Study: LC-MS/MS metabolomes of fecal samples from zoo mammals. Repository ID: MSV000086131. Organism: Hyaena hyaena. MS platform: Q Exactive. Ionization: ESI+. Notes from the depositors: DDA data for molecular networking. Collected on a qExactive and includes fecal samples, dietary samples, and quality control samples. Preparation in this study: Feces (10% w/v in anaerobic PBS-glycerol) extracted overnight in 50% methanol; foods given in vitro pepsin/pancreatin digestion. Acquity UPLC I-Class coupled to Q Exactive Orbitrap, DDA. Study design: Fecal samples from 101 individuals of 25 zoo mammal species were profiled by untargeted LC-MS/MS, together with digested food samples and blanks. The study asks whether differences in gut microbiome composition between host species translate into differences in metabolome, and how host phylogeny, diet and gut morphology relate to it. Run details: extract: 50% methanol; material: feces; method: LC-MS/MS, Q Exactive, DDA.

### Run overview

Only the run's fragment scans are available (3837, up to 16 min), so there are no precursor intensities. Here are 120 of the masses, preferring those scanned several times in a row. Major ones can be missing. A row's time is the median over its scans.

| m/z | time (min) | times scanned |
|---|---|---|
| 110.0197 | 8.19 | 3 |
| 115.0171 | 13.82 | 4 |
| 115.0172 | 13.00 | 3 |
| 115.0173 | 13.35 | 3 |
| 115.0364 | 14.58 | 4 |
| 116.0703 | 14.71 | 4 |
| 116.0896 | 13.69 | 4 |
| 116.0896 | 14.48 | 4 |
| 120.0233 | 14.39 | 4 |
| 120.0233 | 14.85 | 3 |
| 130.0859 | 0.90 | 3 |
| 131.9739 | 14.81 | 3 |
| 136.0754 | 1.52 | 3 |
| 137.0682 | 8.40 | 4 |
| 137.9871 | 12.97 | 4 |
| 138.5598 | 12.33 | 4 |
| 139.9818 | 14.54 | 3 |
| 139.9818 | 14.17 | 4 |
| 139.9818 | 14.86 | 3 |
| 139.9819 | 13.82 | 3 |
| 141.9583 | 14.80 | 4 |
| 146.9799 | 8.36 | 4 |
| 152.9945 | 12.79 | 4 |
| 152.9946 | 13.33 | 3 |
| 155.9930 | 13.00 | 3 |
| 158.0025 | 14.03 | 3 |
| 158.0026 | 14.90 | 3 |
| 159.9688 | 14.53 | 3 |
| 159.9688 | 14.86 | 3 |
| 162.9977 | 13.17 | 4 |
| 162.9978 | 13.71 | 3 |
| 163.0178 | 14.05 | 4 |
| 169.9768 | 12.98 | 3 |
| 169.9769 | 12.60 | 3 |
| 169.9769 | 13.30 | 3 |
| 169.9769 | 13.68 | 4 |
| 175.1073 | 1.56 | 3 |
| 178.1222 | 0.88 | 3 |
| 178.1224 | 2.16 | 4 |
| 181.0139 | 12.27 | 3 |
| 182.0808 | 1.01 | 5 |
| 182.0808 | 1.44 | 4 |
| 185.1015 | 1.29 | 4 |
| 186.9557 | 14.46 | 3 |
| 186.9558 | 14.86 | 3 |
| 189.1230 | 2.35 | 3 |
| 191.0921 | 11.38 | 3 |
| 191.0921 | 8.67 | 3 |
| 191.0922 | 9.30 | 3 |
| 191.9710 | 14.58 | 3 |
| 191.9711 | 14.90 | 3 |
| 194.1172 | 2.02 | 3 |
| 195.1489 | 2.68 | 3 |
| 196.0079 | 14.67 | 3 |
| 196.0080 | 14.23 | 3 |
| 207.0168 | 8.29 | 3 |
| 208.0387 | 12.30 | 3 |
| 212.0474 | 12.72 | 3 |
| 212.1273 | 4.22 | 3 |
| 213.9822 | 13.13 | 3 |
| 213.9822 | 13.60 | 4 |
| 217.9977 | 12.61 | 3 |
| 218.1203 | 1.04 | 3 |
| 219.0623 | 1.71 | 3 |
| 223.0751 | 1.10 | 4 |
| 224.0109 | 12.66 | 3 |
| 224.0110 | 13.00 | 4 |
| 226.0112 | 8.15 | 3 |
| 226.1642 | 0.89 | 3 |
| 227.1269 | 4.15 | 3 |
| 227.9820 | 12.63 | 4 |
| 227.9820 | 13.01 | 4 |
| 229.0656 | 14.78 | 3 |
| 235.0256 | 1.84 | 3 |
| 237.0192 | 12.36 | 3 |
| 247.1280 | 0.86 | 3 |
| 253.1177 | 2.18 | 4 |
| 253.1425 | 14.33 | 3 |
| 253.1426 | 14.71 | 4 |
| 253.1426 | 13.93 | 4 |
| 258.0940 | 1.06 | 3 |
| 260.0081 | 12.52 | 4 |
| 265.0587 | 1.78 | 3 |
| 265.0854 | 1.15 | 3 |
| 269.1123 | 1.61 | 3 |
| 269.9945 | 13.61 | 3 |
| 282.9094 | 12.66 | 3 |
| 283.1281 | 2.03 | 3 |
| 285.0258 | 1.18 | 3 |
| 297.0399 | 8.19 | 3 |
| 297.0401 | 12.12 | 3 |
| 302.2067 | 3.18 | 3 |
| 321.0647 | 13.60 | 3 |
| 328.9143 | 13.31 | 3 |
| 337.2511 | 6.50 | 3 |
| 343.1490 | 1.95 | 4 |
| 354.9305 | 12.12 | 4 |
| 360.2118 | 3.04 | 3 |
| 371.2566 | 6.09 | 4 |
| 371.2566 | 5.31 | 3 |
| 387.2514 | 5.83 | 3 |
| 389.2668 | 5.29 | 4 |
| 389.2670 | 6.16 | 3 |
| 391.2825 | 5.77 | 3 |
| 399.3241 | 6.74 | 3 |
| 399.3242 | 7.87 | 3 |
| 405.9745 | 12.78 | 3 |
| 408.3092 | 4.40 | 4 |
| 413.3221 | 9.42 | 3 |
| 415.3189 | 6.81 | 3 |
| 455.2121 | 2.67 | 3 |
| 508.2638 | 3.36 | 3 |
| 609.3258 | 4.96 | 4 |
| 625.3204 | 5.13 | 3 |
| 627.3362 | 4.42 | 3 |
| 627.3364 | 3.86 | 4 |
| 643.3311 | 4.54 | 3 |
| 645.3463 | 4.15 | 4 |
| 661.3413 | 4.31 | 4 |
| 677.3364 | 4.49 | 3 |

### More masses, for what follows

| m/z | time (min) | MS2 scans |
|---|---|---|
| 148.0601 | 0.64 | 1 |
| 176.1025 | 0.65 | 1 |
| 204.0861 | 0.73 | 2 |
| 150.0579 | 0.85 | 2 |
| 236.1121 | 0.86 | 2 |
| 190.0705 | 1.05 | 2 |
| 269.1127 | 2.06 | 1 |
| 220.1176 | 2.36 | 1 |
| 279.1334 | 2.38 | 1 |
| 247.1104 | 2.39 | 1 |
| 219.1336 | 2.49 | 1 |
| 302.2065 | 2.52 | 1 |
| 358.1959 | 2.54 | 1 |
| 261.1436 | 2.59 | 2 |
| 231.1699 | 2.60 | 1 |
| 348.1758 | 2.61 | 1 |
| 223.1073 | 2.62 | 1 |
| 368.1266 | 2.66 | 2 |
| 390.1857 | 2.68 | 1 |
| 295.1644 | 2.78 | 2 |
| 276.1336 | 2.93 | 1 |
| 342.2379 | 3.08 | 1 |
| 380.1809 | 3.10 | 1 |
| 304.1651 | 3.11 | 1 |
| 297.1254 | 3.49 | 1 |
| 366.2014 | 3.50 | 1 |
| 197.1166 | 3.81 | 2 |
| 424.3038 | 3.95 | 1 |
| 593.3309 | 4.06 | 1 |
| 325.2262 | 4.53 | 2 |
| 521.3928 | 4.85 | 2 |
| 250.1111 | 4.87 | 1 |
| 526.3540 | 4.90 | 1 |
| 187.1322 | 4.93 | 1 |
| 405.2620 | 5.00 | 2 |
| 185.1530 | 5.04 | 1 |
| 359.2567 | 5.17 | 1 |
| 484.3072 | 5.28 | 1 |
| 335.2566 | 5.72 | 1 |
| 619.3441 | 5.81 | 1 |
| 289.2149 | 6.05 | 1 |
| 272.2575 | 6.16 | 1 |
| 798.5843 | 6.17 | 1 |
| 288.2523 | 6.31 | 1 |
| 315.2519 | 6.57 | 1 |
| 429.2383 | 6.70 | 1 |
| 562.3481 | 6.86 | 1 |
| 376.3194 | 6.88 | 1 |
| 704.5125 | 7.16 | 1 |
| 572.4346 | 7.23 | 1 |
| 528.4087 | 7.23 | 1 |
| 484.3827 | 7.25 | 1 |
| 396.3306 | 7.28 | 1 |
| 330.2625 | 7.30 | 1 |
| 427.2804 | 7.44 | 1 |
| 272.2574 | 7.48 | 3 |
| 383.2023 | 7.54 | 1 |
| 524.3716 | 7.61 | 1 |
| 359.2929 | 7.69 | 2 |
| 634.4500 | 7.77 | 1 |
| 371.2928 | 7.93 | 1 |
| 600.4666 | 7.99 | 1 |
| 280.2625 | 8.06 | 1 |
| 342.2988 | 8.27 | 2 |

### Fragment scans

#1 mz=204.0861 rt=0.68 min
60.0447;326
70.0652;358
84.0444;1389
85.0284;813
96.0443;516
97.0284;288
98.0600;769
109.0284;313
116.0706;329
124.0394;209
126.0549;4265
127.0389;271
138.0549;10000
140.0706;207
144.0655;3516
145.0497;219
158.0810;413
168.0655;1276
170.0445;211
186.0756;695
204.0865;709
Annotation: Neutral formula C8H15NO6 ([M+H-H2O]+); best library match N-acetylglucosamine, SMILES CC(=O)NC1C(O)OC(CO)C(O)C1O. Alternative with the same formula: N-Acetyl-D-Mannosamine (CC(=O)NC(C=O)C(O)C(O)C(O)CO).
Annotated peaks: 60.0447 C2H6NO+ (loss of C6H8O4) | 84.0444 C4H6NO+ (loss of C4H8O4) | 96.0443 C5H6NO+ (loss of C3H8O4) | 97.0284 C5H5O2+ (loss of C3H9NO3) | 98.0600 C5H8NO+ (loss of C3H6O4) | 109.0284 C6H5O2+ | 126.0549 C6H8NO2+ (loss of C2H6O3) | 127.0389 C6H7O3+ (loss of C2H7NO2) | 138.0549 C7H8NO2+ | 144.0655 C6H10NO3+ (loss of C2H4O2) | 168.0655 C8H10NO3+ (loss of 2 H2O) | 186.0756 C8H12NO4+ (loss of H2O) | 204.0865 C8H14NO5+ precursor

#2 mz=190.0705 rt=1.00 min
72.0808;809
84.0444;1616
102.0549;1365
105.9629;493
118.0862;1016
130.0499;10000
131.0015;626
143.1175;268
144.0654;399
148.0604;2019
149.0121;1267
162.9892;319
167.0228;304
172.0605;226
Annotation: [M+H]+ of C7H11NO5, probably N-acetyl-dl-glutamic acid, CC(=O)NC(CCC(=O)O)C(=O)O. Likely class: Carboxylic acids and derivatives.
Annotated peaks: 72.0808 C4H10N+ (loss of C3H2O5) | 84.0444 C4H6NO+ (loss of C3H6O4) | 102.0549 C4H8NO2+ (loss of C3H4O3) | 118.0862 C5H12NO2+ (loss of C2O3) | 130.0499 C5H8NO3+ (loss of C2H4O2) | 148.0604 C5H10NO4+ (loss of C2H2O)
Candidates for C7H11NO5 [M+H]+, with the chance of each: N-acetyl-dl-glutamic acid, CC(=O)NC(CCC(=O)O)C(=O)O, p=0.89 | something else, p=0.11

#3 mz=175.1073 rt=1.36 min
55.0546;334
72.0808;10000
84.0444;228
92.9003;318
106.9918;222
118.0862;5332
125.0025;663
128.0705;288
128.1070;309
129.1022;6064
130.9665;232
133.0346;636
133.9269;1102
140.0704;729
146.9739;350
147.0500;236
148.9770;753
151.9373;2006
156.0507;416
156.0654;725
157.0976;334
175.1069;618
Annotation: [M+H]+ of C7H14N2O3. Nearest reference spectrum Gly-Val, CC(C)C(NC(=O)CN)C(=O)O; the fit is partial, so an isomer is as likely. The spectrum does not separate it from CC(CC(N)=O)NC(C)C(=O)O.
Annotated peaks: 55.0546 C4H7+ (loss of C3H8N2O3) | 72.0808 C4H10N+ (loss of C3H5NO3) | 118.0862 C5H12NO2+ (loss of C2H3NO) | 129.1022 C6H13N2O+ (loss of CH2O2) | 157.0976 C7H13N2O2+ (loss of H2O) | 175.1069 C7H15N2O3+ precursor

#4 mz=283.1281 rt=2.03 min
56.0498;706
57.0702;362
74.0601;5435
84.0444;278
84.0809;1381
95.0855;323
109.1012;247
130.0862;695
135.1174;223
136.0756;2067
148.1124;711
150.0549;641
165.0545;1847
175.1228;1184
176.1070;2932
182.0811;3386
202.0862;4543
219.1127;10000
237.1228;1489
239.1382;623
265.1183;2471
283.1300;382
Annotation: Likely Thr-Tyr, CC(O)C(N)C(=O)NC(Cc1ccc(O)cc1)C(=O)O or a close isomer (C13H18N2O5, [M+H]+).
Annotated peaks: 56.0498 C3H6N+ | 74.0601 C3H8NO+ | 84.0809 C5H10N+ (loss of C8H9NO5) | 130.0862 C6H12NO2+ (loss of C7H7NO3) | 136.0756 C8H10NO+ (loss of C5H9NO4) | 148.1124 C10H14N+ (loss of C3H5NO5) | 150.0549 C8H8NO2+ (loss of C5H11NO3) | 165.0545 C9H9O3+ (loss of C4H10N2O2) | 175.1228 C11H15N2+ (loss of C2H4O5) | 176.1070 C11H14NO+ (loss of C2H5NO4) | 182.0811 C9H12NO3+ (loss of C4H7NO2) | 202.0862 C12H12NO2+ | 219.1127 C12H15N2O2+ (loss of CH2O2 + H2O) | 237.1228 C12H17N2O3+ (loss of CH2O2) | 239.1382 C12H19N2O3+ (loss of CO2) | 265.1183 C13H17N2O4+ (loss of H2O) | 283.1300 C13H19N2O5+ precursor

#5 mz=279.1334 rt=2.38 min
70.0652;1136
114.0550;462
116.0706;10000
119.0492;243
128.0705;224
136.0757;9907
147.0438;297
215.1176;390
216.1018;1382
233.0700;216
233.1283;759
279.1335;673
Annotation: Neutral formula C14H18N2O4 ([M+H]+); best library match tyrosyl-proline, SMILES NC(Cc1ccc(O)cc1)C(=O)N1CCCC1C(=O)O.
Annotated peaks: 70.0652 C4H8N+ pyrrolinium (proline/pyrrolidine immonium) | 114.0550 C5H8NO2+ (loss of C9H11NO2) | 116.0706 C5H10NO2+ (loss of C9H9NO2) | 119.0492 C8H7O+ (loss of C6H12N2O3) | 136.0757 C8H10NO+ tyrosine immonium | 147.0438 C9H7O2+ (loss of C5H12N2O2) | 279.1335 C14H19N2O4+ precursor

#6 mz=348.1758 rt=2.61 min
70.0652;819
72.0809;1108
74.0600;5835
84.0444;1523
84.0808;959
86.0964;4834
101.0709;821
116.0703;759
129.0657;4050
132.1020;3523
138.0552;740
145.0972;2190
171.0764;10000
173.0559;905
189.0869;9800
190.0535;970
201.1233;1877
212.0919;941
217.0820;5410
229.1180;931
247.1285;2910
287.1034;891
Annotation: Tentatively Thr-Asp-Ile, CCC(C)C(NC(=O)C(CC(=O)O)NC(=O)C(N)C(C)O)C(=O)O or a related isomer (C14H25N3O7, [M+H]+).
Annotated peaks: 70.0652 C4H8N+ | 72.0809 C4H10N+ | 74.0600 C3H8NO+ | 84.0444 C4H6NO+ | 84.0808 C5H10N+ | 86.0964 C5H12N+ | 101.0709 C4H9N2O+ | 116.0703 C5H10NO2+ | 129.0657 C5H9N2O2+ | 132.1020 C6H14NO2+ | 138.0552 C7H8NO2+ | 145.0972 C6H13N2O2+ | 171.0764 C7H11N2O3+ (loss of C7H15NO4) | 173.0559 C6H9N2O4+ (loss of C8H17NO3) | 189.0869 C7H13N2O4+ (loss of C7H13NO3) | 201.1233 C9H17N2O3+ (loss of C5H9NO4) | 212.0919 C10H14NO4+ (loss of C4H12N2O3) | 217.0820 C8H13N2O5+ (loss of C6H13NO2) | 229.1180 C10H17N2O4+ (loss of C4H9NO3) | 247.1285 C10H19N2O5+ (loss of C4H7NO2)
Candidates for C14H25N3O7 [M+H]+, with the chance of each: Thr-Asp-Ile, CCC(C)C(NC(=O)C(CC(=O)O)NC(=O)C(N)C(C)O)C(=O)O, p=0.29 | Thr-Asp-Leu, CC(C)CC(NC(=O)C(CC(=O)O)NC(=O)C(N)C(C)O)C(=O)O, p=0.10 | something else, p=0.61

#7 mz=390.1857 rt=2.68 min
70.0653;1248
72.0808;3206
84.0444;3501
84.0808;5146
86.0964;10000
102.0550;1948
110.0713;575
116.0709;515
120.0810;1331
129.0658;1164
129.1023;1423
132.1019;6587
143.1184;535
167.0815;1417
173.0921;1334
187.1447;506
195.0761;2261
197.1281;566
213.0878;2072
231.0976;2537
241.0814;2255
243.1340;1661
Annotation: Tentatively Glu-Glu-Leu, CC(C)CC(NC(=O)C(CCC(=O)O)NC(=O)C(N)CCC(=O)O)C(=O)O or a related isomer (C16H27N3O8, [M+H]+).
Annotated peaks: 70.0653 C4H8N+ | 72.0808 C4H10N+ | 84.0444 C4H6NO+ | 84.0808 C5H10N+ | 86.0964 C5H12N+ | 102.0550 C4H8NO2+ | 110.0713 C5H8N3+ | 116.0709 C5H10NO2+ | 120.0810 C8H10N+ | 129.0658 C5H9N2O2+ | 129.1023 C6H13N2O+ | 132.1019 C6H14NO2+ | 143.1184 C7H15N2O+ | 167.0815 C8H11N2O2+ | 173.0921 C7H13N2O3+ | 187.1447 C9H19N2O2+ | 195.0761 C9H11N2O3+ (loss of C7H17NO5) | 197.1281 C10H17N2O2+ (loss of C6H11NO6) | 213.0878 C9H13N2O4+ (loss of C7H15NO4) | 231.0976 C9H15N2O5+ (loss of C7H13NO3) | 241.0814 C10H13N2O5+ (loss of C6H15NO3) | 243.1340 C11H19N2O4+ (loss of C5H9NO4)
Candidates for C16H27N3O8 [M+H]+, with the chance of each: Glu-Glu-Leu, CC(C)CC(NC(=O)C(CCC(=O)O)NC(=O)C(N)CCC(=O)O)C(=O)O, p=0.30 | Glu-Glu-Ile, CCC(C)C(NC(=O)C(CCC(=O)O)NC(=O)C(N)CCC(=O)O)C(=O)O, p=0.05 | something else, p=0.65

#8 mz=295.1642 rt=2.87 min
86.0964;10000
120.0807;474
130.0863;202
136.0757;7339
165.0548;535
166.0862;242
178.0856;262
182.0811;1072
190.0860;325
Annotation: [M+H]+ of Ile-Tyr (C15H22N2O4); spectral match. CCC(C)C(N)C(=O)NC(Cc1ccc(O)cc1)C(=O)O Stereochemistry is not determined.
Annotated peaks: 86.0964 C5H12N+ | 120.0807 C8H10N+ (loss of C7H13NO4) | 136.0757 C8H10NO+ (loss of C7H13NO3) | 165.0548 C9H9O3+ (loss of C6H14N2O) | 182.0811 C9H12NO3+ (loss of C6H11NO)

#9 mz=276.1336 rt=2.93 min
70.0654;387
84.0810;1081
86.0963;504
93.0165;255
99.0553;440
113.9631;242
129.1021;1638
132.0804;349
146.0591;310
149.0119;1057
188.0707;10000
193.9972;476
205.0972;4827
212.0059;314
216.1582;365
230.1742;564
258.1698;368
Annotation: Likely Alanyl-tryptophan, CC(N)C(=O)NC(Cc1c[nH]c2ccccc12)C(=O)O or a close isomer (C14H17N3O3, [M+H]+).
Annotated peaks: 84.0810 C5H10N+ (loss of C9H8N2O3) | 86.0963 C5H12N+ (loss of C9H6N2O3) | 99.0553 C4H7N2O+ (loss of C10H11NO2) | 129.1021 C6H13N2O+ (loss of C8H5NO2) | 188.0707 C11H10NO2+ (loss of C3H8N2O) | 205.0972 C11H13N2O2+ (loss of C3H5NO)

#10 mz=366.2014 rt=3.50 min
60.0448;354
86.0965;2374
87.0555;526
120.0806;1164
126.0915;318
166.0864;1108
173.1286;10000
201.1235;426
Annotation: Tentatively Ser-Leu-Phe, CC(C)CC(NC(=O)C(N)CO)C(=O)NC(Cc1ccccc1)C(=O)O or a related isomer (C18H27N3O5, [M+H]+).
Annotated peaks: 86.0965 C5H12N+ | 87.0555 C3H7N2O+ | 120.0806 C8H10N+ | 166.0864 C9H12NO2+ | 173.1286 C8H17N2O2+ (loss of C10H11NO3) | 201.1235 C9H17N2O3+ (loss of C9H11NO2)
Candidates for C18H27N3O5 [M+H]+, with the chance of each: Ser-Leu-Phe, CC(C)CC(NC(=O)C(N)CO)C(=O)NC(Cc1ccccc1)C(=O)O, p=0.26 | Ser-Ile-Phe, CCC(C)C(NC(=O)C(N)CO)C(=O)NC(Cc1ccccc1)C(=O)O, p=0.07 | something else, p=0.67

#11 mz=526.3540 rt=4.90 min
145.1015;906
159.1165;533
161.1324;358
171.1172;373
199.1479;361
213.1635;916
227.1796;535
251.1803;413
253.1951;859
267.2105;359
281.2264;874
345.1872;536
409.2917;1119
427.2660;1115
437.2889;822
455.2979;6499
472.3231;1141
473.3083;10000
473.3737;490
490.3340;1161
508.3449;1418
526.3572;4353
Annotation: Tentatively CSCCC(NCCCC(C)C1CCC2C3C(O)CC4CC(O)CCC4(C)C3CC(O)C12C)C(=O)O or a related isomer (C29H51NO5S, [M+H]+).
Annotated peaks: 145.1015 C11H13+ | 159.1165 C12H15+ | 213.1635 C16H21+ | 227.1796 C17H23+ | 251.1803 C19H23+ | 253.1951 C19H25+ | 281.2264 C21H29+ | 409.2917 C28H41S+ | 427.2660 C27H39O2S+ | 437.2889 C29H41OS+ | 455.2979 C29H43O2S+ | 472.3231 C29H46NO2S+ (loss of 3 H2O) | 473.3083 C29H45O3S+ (loss of 2 H2O + NH3) | 490.3340 C29H48NO3S+ (loss of 2 H2O) | 508.3449 C29H50NO4S+ (loss of H2O) | 526.3572 C29H52NO5S+ precursor

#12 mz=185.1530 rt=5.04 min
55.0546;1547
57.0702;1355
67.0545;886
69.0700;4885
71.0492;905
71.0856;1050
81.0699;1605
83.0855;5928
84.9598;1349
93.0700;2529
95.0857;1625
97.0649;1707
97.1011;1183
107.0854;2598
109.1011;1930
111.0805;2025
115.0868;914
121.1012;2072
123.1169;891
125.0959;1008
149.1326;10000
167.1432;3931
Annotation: Likely delta-Undecalactone, CCCCCCC1CCCC(=O)O1 or a close isomer (C11H20O2, [M+H]+).
Annotated peaks: 55.0546 C4H7+ (loss of C7H14O2) | 57.0702 C4H9+ (loss of C7H12O2) | 67.0545 C5H7+ (loss of C6H14O2) | 69.0700 C5H9+ (loss of C6H12O2) | 71.0492 C4H7O+ (loss of C7H14O) | 71.0856 C5H11+ (loss of C6H10O2) | 81.0699 C6H9+ (loss of C5H12O2) | 83.0855 C6H11+ (loss of C5H10O2) | 93.0700 C7H9+ | 95.0857 C7H11+ (loss of C4H10O2) | 97.0649 C6H9O+ (loss of C5H12O) | 97.1011 C7H13+ (loss of C4H8O2) | 107.0854 C8H11+ | 109.1011 C8H13+ (loss of C3H8O2) | 111.0805 C7H11O+ (loss of C4H10O) | 121.1012 C9H13+ | 123.1169 C9H15+ (loss of C2H6O2) | 125.0959 C8H13O+ (loss of C3H8O) | 149.1326 C11H17+ (loss of 2 H2O) | 167.1432 C11H19O+ (loss of H2O)
Candidates, with the chance of each: delta-Undecalactone, CCCCCCC1CCCC(=O)O1 as [M+H]+, p=0.31 | 11-hydroxyundecanoic acid, O=C(O)CCCCCCCCCCO as [M+H-H2O]+, p=0.06 | CCCCCCC1(C)CCC(=O)O1 as [M+H]+, p=0.04 | something else, p=0.59

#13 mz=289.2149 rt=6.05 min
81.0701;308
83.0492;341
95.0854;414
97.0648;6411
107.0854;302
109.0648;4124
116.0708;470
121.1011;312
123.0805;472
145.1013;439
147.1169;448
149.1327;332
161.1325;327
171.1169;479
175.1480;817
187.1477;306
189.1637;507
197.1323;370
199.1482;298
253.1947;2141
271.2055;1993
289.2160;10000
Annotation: [M+H]+, C19H28O2, CC12CCC(=O)C=C1CCC1C2CCC2(C)C(O)CCC12, Testosterone [level 2].
Annotated peaks: 81.0701 C6H9+ | 83.0492 C5H7O+ | 95.0854 C7H11+ (loss of C12H18O2) | 97.0648 C6H9O+ (loss of C13H20O) | 107.0854 C8H11+ (loss of C11H18O2) | 109.0648 C7H9O+ (loss of C12H20O) | 121.1011 C9H13+ (loss of C10H16O2) | 123.0805 C8H11O+ (loss of C11H18O) | 145.1013 C11H13+ (loss of C8H16O2) | 147.1169 C11H15+ (loss of C8H14O2) | 149.1327 C11H17+ (loss of C8H12O2) | 161.1325 C12H17+ (loss of C7H12O2) | 171.1169 C13H15+ (loss of C6H14O2) | 175.1480 C13H19+ (loss of C6H10O2) | 187.1477 C14H19+ (loss of C5H10O2) | 189.1637 C14H21+ (loss of C5H8O2) | 199.1482 C15H19+ (loss of C4H10O2) | 253.1947 C19H25+ (loss of 2 H2O) | 271.2055 C19H27O+ (loss of H2O) | 289.2160 C19H29O2+ precursor

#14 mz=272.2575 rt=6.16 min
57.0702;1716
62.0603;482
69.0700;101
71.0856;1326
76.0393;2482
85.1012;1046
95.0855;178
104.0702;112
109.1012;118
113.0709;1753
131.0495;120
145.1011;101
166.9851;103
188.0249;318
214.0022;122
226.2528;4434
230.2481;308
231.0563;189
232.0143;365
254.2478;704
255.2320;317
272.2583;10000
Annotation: Tentatively 2-(tetradecylamino)acetic acid, CCCCCCCCCCCCCCNCC(=O)O or a related isomer (C16H33NO2, [M+H]+).
Annotated peaks: 57.0702 C4H9+ | 62.0603 C2H8NO+ | 71.0856 C5H11+ | 76.0393 C2H6NO2+ (loss of C14H28) | 85.1012 C6H13+ (loss of C10H21NO2) | 95.0855 C7H11+ | 226.2528 C15H32N+ (loss of CH2O2) | 230.2481 C14H32NO+ (loss of C2H2O) | 254.2478 C16H32NO+ (loss of H2O) | 255.2320 C16H31O2+ (loss of NH3) | 272.2583 C16H34NO2+ precursor

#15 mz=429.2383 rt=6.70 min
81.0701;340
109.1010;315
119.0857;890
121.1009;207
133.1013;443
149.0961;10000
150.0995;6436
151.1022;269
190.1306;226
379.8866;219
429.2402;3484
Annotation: Likely 7alpha-hydroxy-3-oxo-5beta-cholan-24-oate, CC(CCC(=O)O)C1CCC2C3C(O)CC4CC(=O)CCC4(C)C3CCC12C or a close isomer (C24H38O4, [M+K]+). This ion alone may not settle the call.
Annotated peaks: 119.0857 C9H11+ | 133.1013 C10H13+ | 149.0961 C10H13O+ | 429.2402 C24H38KO4+ precursor

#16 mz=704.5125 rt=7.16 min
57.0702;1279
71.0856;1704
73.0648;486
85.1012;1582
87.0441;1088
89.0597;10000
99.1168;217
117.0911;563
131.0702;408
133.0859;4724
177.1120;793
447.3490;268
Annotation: Tentatively CCCCCCCCCCOCCOCCOCCOCCOCCOCCOCCOCCOCCOCCOCCOCCO or a related isomer (C34H70O13, [M+NH4]+).
Annotated peaks: 57.0702 C4H9+ | 71.0856 C5H11+ | 73.0648 C4H9O+ | 85.1012 C6H13+ | 87.0441 C4H7O2+ | 89.0597 C4H9O2+ | 117.0911 C6H13O2+ | 131.0702 C6H11O3+ | 133.0859 C6H13O3+ | 177.1120 C8H17O4+

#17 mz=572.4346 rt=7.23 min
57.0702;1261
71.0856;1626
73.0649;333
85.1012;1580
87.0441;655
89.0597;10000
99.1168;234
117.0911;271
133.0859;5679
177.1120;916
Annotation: Tentatively CCCCCCCCCCOCCOCCOCCOCCOCCOCCOCCOCCOCCO or a related isomer (C28H58O10, [M+NH4]+).
Annotated peaks: 57.0702 C4H9+ | 71.0856 C5H11+ | 85.1012 C6H13+ | 87.0441 C4H7O2+ | 89.0597 C4H9O2+ | 133.0859 C6H13O3+ | 177.1120 C8H17O4+

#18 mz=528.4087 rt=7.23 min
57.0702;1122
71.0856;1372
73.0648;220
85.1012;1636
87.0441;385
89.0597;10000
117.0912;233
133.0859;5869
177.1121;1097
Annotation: Likely CCCCCCCCCCOCCOCCOCCOCCOCCOCCOCCOCCO or a close isomer (C26H54O9, [M+NH4]+).
Annotated peaks: 57.0702 C4H9+ | 71.0856 C5H11+ | 85.1012 C6H13+ | 89.0597 C4H9O2+ | 133.0859 C6H13O3+ | 177.1121 C8H17O4+

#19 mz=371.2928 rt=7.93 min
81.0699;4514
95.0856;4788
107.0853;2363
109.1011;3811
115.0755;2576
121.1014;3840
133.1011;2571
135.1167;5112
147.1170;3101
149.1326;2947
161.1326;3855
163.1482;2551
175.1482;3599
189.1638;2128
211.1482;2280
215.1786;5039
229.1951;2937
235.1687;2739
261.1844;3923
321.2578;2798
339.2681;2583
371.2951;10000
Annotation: Likely Methyl Deoxycholate, COC(=O)CCC(C)C1CCC2C3CCC4CC(O)CCC4(C)C3CC(O)C12C or a close isomer (C25H42O4, [M+H-2H2O]+).
Annotated peaks: 81.0699 C6H9+ | 95.0856 C7H11+ | 107.0853 C8H11+ | 109.1011 C8H13+ | 115.0755 C6H11O2+ | 121.1014 C9H13+ | 133.1011 C10H13+ | 135.1167 C10H15+ | 147.1170 C11H15+ | 149.1326 C11H17+ | 161.1326 C12H17+ | 163.1482 C12H19+ | 175.1482 C13H19+ (loss of C12H20O2) | 189.1638 C14H21+ (loss of C11H18O2) | 211.1482 C16H19+ (loss of C9H20O2) | 215.1786 C16H23+ (loss of C9H16O2) | 229.1951 C17H25+ (loss of C8H14O2) | 235.1687 C15H23O2+ (loss of C10H16) | 261.1844 C17H25O2+ (loss of C8H14) | 321.2578 C24H33+ | 339.2681 C24H35O+ (loss of CH4O) | 371.2951 C25H39O2+ precursor
Candidates, with the chance of each: Methyl Deoxycholate, COC(=O)CCC(C)C1CCC2C3CCC4CC(O)CCC4(C)C3CC(O)C12C as [M+H-2H2O]+, p=0.48 | COC(=O)CCC(C)C1CCC2C3C(O)CC4CC(O)CCC4(C)C3CCC12C as [M+H-2H2O]+, p=0.06 | COC(=O)CCC(C)C1CCC2C3CCC4C=CCCC4(C)C3CC(O)C12C as [M+H-H2O]+, p=0.05 | COC(=O)CCC(C)C1CCC2C3CCC4CC(O)CCC4(C)C3C(O)CC12C as [M+H-2H2O]+, p=0.05 | CC(CCC(=O)O)C1(C)CCC2C3C(O)CC4CC(O)CCC4(C)C3CCC21C as [M+H-2H2O]+, p=0.03 | something else, p=0.33

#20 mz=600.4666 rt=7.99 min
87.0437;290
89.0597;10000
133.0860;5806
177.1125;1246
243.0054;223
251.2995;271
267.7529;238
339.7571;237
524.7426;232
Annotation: Likely Polidocanol, CCCCCCCCCCCCOCCOCCOCCOCCOCCOCCOCCOCCOCCO or a close isomer (C30H62O10, [M+NH4]+).
Annotated peaks: 89.0597 C4H9O2+ | 133.0860 C6H13O3+ | 177.1125 C8H17O4+

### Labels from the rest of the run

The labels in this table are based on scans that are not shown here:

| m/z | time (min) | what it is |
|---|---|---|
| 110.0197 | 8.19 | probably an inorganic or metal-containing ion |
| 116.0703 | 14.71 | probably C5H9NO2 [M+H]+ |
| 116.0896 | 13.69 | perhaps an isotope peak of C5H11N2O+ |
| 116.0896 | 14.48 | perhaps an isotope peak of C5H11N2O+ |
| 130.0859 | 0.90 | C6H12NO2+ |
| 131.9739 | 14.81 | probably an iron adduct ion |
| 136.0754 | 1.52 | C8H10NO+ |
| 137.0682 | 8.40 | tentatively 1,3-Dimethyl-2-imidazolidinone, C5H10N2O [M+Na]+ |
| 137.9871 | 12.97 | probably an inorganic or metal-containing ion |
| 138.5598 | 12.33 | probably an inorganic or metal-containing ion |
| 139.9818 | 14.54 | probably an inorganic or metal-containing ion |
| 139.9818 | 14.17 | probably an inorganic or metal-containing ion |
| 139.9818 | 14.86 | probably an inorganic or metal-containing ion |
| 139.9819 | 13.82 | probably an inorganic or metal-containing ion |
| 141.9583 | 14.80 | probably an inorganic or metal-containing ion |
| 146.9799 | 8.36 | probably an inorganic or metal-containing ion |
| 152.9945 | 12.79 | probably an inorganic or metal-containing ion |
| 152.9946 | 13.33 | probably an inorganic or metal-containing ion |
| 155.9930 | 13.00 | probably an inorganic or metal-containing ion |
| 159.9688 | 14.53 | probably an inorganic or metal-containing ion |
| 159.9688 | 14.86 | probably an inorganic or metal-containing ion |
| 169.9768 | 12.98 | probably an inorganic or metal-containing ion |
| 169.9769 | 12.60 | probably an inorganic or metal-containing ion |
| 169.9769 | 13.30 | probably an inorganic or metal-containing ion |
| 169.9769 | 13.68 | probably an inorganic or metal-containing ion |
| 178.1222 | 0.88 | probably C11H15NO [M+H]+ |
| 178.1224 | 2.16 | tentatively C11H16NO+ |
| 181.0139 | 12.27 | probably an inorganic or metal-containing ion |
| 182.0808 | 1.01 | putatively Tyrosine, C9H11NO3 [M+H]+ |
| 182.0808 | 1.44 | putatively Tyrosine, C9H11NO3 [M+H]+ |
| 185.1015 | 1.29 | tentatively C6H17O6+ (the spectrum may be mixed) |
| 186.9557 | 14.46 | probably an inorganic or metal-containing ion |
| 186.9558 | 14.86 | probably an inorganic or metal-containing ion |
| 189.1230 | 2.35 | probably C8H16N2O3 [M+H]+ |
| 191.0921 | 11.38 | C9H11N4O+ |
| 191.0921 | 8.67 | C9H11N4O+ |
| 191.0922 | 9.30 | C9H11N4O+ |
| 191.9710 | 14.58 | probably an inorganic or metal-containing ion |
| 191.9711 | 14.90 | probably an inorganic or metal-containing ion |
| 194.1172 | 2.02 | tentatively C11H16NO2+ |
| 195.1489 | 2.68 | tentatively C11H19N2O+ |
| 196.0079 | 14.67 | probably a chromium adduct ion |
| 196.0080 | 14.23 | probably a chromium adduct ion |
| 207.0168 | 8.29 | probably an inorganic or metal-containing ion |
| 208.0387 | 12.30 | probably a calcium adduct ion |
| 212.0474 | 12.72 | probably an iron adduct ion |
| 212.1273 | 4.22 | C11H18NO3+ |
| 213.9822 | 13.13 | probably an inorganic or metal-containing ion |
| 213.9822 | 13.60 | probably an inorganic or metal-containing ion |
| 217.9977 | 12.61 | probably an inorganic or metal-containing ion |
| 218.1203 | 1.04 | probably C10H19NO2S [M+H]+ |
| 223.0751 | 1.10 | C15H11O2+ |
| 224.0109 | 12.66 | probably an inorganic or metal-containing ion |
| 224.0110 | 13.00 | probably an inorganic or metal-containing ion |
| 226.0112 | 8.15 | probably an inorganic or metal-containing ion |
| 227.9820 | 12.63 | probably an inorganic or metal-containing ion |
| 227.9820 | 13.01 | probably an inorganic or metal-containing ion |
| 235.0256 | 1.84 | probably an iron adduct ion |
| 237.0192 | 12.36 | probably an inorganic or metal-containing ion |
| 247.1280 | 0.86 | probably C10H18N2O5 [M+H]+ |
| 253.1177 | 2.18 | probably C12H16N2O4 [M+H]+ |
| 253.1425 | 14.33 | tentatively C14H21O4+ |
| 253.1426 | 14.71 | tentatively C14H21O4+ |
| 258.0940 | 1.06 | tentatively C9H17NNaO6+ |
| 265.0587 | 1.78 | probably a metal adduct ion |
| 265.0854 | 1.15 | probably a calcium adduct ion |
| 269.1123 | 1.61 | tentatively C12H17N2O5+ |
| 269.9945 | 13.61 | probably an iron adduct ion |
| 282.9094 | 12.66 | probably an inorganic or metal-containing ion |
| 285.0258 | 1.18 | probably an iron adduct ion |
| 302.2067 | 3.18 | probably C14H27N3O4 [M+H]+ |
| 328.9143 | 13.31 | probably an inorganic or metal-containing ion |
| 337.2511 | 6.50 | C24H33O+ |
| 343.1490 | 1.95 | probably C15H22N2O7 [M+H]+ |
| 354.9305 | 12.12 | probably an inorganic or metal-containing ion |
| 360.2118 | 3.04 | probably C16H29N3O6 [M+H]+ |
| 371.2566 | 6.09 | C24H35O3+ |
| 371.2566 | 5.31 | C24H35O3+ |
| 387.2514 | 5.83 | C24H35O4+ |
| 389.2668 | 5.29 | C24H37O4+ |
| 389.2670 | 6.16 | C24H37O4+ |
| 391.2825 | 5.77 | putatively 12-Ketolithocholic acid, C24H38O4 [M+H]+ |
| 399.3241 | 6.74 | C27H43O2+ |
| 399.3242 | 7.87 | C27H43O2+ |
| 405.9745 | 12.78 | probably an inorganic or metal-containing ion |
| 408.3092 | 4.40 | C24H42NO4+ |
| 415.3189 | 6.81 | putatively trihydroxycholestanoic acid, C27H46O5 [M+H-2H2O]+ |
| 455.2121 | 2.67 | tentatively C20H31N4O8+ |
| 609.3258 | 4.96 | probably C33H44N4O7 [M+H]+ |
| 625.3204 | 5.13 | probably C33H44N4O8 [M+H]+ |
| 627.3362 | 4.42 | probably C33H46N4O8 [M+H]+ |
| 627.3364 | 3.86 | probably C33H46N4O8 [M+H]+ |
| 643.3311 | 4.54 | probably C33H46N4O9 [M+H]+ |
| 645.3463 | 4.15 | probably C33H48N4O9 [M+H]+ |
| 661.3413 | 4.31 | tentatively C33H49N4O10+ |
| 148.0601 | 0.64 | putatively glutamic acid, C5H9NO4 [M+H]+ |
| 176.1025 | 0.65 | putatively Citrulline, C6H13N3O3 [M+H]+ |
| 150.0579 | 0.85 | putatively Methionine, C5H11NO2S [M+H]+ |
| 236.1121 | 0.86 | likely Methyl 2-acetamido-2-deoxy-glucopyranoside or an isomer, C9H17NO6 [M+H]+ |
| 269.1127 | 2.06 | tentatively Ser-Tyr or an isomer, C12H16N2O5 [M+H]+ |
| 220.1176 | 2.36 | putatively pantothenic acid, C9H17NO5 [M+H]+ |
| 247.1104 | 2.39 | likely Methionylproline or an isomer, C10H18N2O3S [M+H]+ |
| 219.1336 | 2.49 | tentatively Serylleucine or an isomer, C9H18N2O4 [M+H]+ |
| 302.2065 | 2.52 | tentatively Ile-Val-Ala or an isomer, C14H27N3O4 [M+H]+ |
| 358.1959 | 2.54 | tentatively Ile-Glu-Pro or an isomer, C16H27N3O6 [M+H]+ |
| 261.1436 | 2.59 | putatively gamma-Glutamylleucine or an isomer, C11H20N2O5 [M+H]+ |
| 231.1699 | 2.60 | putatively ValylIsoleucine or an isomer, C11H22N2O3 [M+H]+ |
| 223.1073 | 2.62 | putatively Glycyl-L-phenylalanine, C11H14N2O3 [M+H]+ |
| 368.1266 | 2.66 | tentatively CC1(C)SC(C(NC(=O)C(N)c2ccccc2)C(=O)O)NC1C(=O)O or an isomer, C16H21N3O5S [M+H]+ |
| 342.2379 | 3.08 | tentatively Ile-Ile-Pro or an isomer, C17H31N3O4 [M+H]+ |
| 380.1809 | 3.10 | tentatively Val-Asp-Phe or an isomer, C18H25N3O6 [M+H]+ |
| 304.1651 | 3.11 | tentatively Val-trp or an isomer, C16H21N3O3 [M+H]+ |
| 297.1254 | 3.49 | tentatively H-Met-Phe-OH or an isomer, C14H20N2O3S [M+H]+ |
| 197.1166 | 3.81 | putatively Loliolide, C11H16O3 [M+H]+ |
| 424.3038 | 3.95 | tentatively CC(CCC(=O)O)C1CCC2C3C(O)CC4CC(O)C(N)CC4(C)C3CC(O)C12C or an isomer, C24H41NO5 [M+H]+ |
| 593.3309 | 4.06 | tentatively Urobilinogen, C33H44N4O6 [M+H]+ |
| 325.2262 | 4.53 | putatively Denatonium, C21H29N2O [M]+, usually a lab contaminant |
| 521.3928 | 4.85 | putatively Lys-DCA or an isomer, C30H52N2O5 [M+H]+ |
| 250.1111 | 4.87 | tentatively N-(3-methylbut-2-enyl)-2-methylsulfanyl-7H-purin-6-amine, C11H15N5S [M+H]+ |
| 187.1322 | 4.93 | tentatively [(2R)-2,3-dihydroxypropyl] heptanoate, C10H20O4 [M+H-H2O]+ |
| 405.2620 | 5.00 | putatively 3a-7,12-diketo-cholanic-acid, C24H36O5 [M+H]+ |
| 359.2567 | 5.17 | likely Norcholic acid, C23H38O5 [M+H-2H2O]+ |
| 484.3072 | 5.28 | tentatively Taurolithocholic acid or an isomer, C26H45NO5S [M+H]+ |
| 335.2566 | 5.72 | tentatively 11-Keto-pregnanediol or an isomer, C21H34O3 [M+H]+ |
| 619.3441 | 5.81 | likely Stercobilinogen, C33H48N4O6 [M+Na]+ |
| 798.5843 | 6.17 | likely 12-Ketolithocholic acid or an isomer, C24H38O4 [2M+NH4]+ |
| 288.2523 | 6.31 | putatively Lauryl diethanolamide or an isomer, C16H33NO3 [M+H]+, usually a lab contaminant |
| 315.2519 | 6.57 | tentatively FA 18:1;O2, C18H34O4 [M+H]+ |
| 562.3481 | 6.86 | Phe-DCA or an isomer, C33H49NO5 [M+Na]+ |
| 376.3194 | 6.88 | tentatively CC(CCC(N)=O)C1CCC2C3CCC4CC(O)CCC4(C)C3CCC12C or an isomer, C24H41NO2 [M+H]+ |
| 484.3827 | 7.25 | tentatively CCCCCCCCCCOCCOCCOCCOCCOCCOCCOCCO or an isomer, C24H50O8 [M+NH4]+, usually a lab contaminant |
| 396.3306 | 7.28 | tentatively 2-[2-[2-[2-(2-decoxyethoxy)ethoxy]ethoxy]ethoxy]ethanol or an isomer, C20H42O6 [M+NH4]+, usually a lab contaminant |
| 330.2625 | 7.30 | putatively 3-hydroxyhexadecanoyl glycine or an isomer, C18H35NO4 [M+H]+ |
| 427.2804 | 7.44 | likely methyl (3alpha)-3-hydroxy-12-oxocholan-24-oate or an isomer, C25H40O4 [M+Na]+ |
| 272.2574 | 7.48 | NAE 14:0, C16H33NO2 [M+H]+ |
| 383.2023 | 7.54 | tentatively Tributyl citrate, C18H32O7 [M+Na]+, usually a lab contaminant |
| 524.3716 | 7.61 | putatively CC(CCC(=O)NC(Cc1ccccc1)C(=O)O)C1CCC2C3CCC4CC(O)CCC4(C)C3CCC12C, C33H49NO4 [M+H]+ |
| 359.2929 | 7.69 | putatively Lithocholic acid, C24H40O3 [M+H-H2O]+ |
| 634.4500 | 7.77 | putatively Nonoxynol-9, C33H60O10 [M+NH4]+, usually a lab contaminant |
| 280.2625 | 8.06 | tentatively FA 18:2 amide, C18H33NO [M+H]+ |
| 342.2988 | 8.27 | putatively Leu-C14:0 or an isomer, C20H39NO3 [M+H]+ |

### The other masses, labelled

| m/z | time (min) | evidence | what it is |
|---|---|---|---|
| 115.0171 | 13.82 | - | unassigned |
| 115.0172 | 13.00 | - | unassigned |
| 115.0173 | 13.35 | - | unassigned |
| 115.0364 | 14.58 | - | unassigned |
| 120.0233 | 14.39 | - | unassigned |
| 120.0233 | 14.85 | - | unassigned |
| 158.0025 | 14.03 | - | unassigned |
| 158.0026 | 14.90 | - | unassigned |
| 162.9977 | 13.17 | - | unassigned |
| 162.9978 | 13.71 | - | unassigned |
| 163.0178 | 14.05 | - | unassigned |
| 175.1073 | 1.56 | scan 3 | tentatively Gly-Val or an isomer, C7H14N2O3 [M+H]+ |
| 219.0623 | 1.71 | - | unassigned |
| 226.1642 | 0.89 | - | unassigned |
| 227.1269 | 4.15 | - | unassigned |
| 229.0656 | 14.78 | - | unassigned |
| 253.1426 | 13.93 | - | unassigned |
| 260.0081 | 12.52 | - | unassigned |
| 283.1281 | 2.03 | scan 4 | likely Thr-Tyr or an isomer, C13H18N2O5 [M+H]+ |
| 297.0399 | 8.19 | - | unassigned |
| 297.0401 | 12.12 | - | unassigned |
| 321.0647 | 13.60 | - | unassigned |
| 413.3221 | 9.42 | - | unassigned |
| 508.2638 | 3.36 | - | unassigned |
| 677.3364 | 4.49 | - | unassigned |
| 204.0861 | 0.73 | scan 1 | putatively N-acetylglucosamine or an isomer, C8H15NO6 [M+H-H2O]+ |
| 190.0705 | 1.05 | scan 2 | likely N-acetyl-dl-glutamic acid, C7H11NO5 [M+H]+ |
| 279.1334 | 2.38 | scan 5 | putatively tyrosyl-proline, C14H18N2O4 [M+H]+ |
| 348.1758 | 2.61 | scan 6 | tentatively Thr-Asp-Ile or an isomer, C14H25N3O7 [M+H]+ |
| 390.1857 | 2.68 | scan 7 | tentatively Glu-Glu-Leu or an isomer, C16H27N3O8 [M+H]+ |
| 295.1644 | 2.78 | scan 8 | putatively Ile-Tyr or an isomer, C15H22N2O4 [M+H]+ |
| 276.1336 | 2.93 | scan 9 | likely Alanyl-tryptophan or an isomer, C14H17N3O3 [M+H]+ |
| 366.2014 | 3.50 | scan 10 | tentatively Ser-Leu-Phe or an isomer, C18H27N3O5 [M+H]+ |
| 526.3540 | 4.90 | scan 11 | tentatively CSCCC(NCCCC(C)C1CCC2C3C(O)CC4CC(O)CCC4(C)C3CC(O)C12C)C(=O)O or an isomer, C29H51NO5S [M+H]+ |
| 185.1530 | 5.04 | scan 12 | likely delta-Undecalactone or an isomer, C11H20O2 [M+H]+ |
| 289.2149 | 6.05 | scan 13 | putatively Testosterone, C19H28O2 [M+H]+ |
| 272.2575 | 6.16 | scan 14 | tentatively 2-(tetradecylamino)acetic acid or an isomer, C16H33NO2 [M+H]+ |
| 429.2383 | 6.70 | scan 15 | likely 7alpha-hydroxy-3-oxo-5beta-cholan-24-oate or an isomer, C24H38O4 [M+K]+ |
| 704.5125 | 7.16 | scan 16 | tentatively CCCCCCCCCCOCCOCCOCCOCCOCCOCCOCCOCCOCCOCCOCCOCCO or an isomer, C34H70O13 [M+NH4]+, usually a lab contaminant |
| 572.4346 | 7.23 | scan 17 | tentatively CCCCCCCCCCOCCOCCOCCOCCOCCOCCOCCOCCOCCO or an isomer, C28H58O10 [M+NH4]+, usually a lab contaminant |
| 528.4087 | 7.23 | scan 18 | likely CCCCCCCCCCOCCOCCOCCOCCOCCOCCOCCOCCO or an isomer, C26H54O9 [M+NH4]+, usually a lab contaminant |
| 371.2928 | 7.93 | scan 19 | likely Methyl Deoxycholate or an isomer, C25H42O4 [M+H-2H2O]+ |
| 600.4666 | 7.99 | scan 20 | likely Polidocanol or an isomer, C30H62O10 [M+NH4]+, usually a lab contaminant |

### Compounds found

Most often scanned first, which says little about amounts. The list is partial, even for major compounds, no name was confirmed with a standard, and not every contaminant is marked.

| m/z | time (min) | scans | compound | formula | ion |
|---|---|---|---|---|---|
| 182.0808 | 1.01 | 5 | putatively Tyrosine | C9H11NO3 | [M+H]+ |
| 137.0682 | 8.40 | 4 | tentatively 1,3-Dimethyl-2-imidazolidinone | C5H10N2O | [M+Na]+ |
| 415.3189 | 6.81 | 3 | putatively trihydroxycholestanoic acid | C27H46O5 | [M+H-2H2O]+ |
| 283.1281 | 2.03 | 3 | likely Thr-Tyr or an isomer | C13H18N2O5 | [M+H]+ |
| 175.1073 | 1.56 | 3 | tentatively Gly-Val or an isomer | C7H14N2O3 | [M+H]+ |
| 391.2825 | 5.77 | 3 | putatively 12-Ketolithocholic acid | C24H38O4 | [M+H]+ |
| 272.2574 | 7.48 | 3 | NAE 14:0 | C16H33NO2 | [M+H]+ |
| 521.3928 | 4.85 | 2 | putatively Lys-DCA or an isomer | C30H52N2O5 | [M+H]+ |
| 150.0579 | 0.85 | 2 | putatively Methionine | C5H11NO2S | [M+H]+ |
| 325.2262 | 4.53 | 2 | putatively Denatonium, usually a lab contaminant | C21H29N2O | [M]+ |
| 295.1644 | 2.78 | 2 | putatively Ile-Tyr or an isomer | C15H22N2O4 | [M+H]+ |
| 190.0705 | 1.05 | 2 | likely N-acetyl-dl-glutamic acid | C7H11NO5 | [M+H]+ |
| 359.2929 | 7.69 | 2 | putatively Lithocholic acid | C24H40O3 | [M+H-H2O]+ |
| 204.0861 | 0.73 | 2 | putatively N-acetylglucosamine or an isomer | C8H15NO6 | [M+H-H2O]+ |
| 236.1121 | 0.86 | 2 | likely Methyl 2-acetamido-2-deoxy-glucopyranoside or an isomer | C9H17NO6 | [M+H]+ |
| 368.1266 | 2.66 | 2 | tentatively CC1(C)SC(C(NC(=O)C(N)c2ccccc2)C(=O)O)NC1C(=O)O or an isomer | C16H21N3O5S | [M+H]+ |
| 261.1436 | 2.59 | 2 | putatively gamma-Glutamylleucine or an isomer | C11H20N2O5 | [M+H]+ |
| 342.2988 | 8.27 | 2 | putatively Leu-C14:0 or an isomer | C20H39NO3 | [M+H]+ |
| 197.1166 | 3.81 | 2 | putatively Loliolide | C11H16O3 | [M+H]+ |
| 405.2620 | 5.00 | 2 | putatively 3a-7,12-diketo-cholanic-acid | C24H36O5 | [M+H]+ |
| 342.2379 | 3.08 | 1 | tentatively Ile-Ile-Pro or an isomer | C17H31N3O4 | [M+H]+ |
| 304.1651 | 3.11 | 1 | tentatively Val-trp or an isomer | C16H21N3O3 | [M+H]+ |
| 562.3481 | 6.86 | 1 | Phe-DCA or an isomer | C33H49NO5 | [M+Na]+ |
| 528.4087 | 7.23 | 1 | likely CCCCCCCCCCOCCOCCOCCOCCOCCOCCOCCOCCO or an isomer, usually a lab contaminant | C26H54O9 | [M+NH4]+ |
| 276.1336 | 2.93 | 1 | likely Alanyl-tryptophan or an isomer | C14H17N3O3 | [M+H]+ |
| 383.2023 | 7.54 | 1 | tentatively Tributyl citrate, usually a lab contaminant | C18H32O7 | [M+Na]+ |
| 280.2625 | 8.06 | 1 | tentatively FA 18:2 amide | C18H33NO | [M+H]+ |
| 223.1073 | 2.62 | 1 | putatively Glycyl-L-phenylalanine | C11H14N2O3 | [M+H]+ |
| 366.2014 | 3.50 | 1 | tentatively Ser-Leu-Phe or an isomer | C18H27N3O5 | [M+H]+ |
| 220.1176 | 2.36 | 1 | putatively pantothenic acid | C9H17NO5 | [M+H]+ |
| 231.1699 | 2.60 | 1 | putatively ValylIsoleucine or an isomer | C11H22N2O3 | [M+H]+ |
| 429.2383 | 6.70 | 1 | likely 7alpha-hydroxy-3-oxo-5beta-cholan-24-oate or an isomer | C24H38O4 | [M+K]+ |
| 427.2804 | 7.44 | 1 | likely methyl (3alpha)-3-hydroxy-12-oxocholan-24-oate or an isomer | C25H40O4 | [M+Na]+ |
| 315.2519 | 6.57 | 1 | tentatively FA 18:1;O2 | C18H34O4 | [M+H]+ |
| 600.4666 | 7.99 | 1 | likely Polidocanol or an isomer, usually a lab contaminant | C30H62O10 | [M+NH4]+ |
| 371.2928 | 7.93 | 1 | likely Methyl Deoxycholate or an isomer | C25H42O4 | [M+H-2H2O]+ |
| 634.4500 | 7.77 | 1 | putatively Nonoxynol-9, usually a lab contaminant | C33H60O10 | [M+NH4]+ |
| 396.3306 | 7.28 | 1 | tentatively 2-[2-[2-[2-(2-decoxyethoxy)ethoxy]ethoxy]ethoxy]ethanol or an isomer, usually a lab contaminant | C20H42O6 | [M+NH4]+ |
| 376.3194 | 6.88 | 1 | tentatively CC(CCC(N)=O)C1CCC2C3CCC4CC(O)CCC4(C)C3CCC12C or an isomer | C24H41NO2 | [M+H]+ |
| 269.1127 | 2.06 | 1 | tentatively Ser-Tyr or an isomer | C12H16N2O5 | [M+H]+ |
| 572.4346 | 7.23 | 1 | tentatively CCCCCCCCCCOCCOCCOCCOCCOCCOCCOCCOCCOCCO or an isomer, usually a lab contaminant | C28H58O10 | [M+NH4]+ |
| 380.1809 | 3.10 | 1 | tentatively Val-Asp-Phe or an isomer | C18H25N3O6 | [M+H]+ |
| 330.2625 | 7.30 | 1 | putatively 3-hydroxyhexadecanoyl glycine or an isomer | C18H35NO4 | [M+H]+ |
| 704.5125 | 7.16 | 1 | tentatively CCCCCCCCCCOCCOCCOCCOCCOCCOCCOCCOCCOCCOCCOCCOCCO or an isomer, usually a lab contaminant | C34H70O13 | [M+NH4]+ |
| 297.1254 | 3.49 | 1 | tentatively H-Met-Phe-OH or an isomer | C14H20N2O3S | [M+H]+ |
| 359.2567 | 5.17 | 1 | likely Norcholic acid | C23H38O5 | [M+H-2H2O]+ |
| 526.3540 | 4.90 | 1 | tentatively CSCCC(NCCCC(C)C1CCC2C3C(O)CC4CC(O)CCC4(C)C3CC(O)C12C)C(=O)O or an isomer | C29H51NO5S | [M+H]+ |
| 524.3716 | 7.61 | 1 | putatively CC(CCC(=O)NC(Cc1ccccc1)C(=O)O)C1CCC2C3CCC4CC(O)CCC4(C)C3CCC12C | C33H49NO4 | [M+H]+ |
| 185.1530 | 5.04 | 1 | likely delta-Undecalactone or an isomer | C11H20O2 | [M+H]+ |
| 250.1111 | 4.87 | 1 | tentatively N-(3-methylbut-2-enyl)-2-methylsulfanyl-7H-purin-6-amine | C11H15N5S | [M+H]+ |
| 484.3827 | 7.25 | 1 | tentatively CCCCCCCCCCOCCOCCOCCOCCOCCOCCOCCO or an isomer, usually a lab contaminant | C24H50O8 | [M+NH4]+ |
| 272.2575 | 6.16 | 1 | tentatively 2-(tetradecylamino)acetic acid or an isomer | C16H33NO2 | [M+H]+ |
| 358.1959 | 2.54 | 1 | tentatively Ile-Glu-Pro or an isomer | C16H27N3O6 | [M+H]+ |
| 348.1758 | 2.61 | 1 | tentatively Thr-Asp-Ile or an isomer | C14H25N3O7 | [M+H]+ |
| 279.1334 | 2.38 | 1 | putatively tyrosyl-proline | C14H18N2O4 | [M+H]+ |
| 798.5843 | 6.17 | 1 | likely 12-Ketolithocholic acid or an isomer | C24H38O4 | [2M+NH4]+ |
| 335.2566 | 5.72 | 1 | tentatively 11-Keto-pregnanediol or an isomer | C21H34O3 | [M+H]+ |
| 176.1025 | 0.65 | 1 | putatively Citrulline | C6H13N3O3 | [M+H]+ |
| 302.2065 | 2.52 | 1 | tentatively Ile-Val-Ala or an isomer | C14H27N3O4 | [M+H]+ |
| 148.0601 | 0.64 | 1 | putatively glutamic acid | C5H9NO4 | [M+H]+ |
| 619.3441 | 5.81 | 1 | likely Stercobilinogen | C33H48N4O6 | [M+Na]+ |
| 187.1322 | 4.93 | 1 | tentatively [(2R)-2,3-dihydroxypropyl] heptanoate | C10H20O4 | [M+H-H2O]+ |
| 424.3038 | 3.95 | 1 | tentatively CC(CCC(=O)O)C1CCC2C3C(O)CC4CC(O)C(N)CC4(C)C3CC(O)C12C or an isomer | C24H41NO5 | [M+H]+ |
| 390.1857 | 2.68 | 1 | tentatively Glu-Glu-Leu or an isomer | C16H27N3O8 | [M+H]+ |
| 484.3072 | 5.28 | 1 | tentatively Taurolithocholic acid or an isomer | C26H45NO5S | [M+H]+ |
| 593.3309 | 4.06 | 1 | tentatively Urobilinogen | C33H44N4O6 | [M+H]+ |
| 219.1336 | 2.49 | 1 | tentatively Serylleucine or an isomer | C9H18N2O4 | [M+H]+ |
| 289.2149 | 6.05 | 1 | putatively Testosterone | C19H28O2 | [M+H]+ |
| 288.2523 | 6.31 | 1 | putatively Lauryl diethanolamide or an isomer, usually a lab contaminant | C16H33NO3 | [M+H]+ |
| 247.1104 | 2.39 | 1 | likely Methionylproline or an isomer | C10H18N2O3S | [M+H]+ |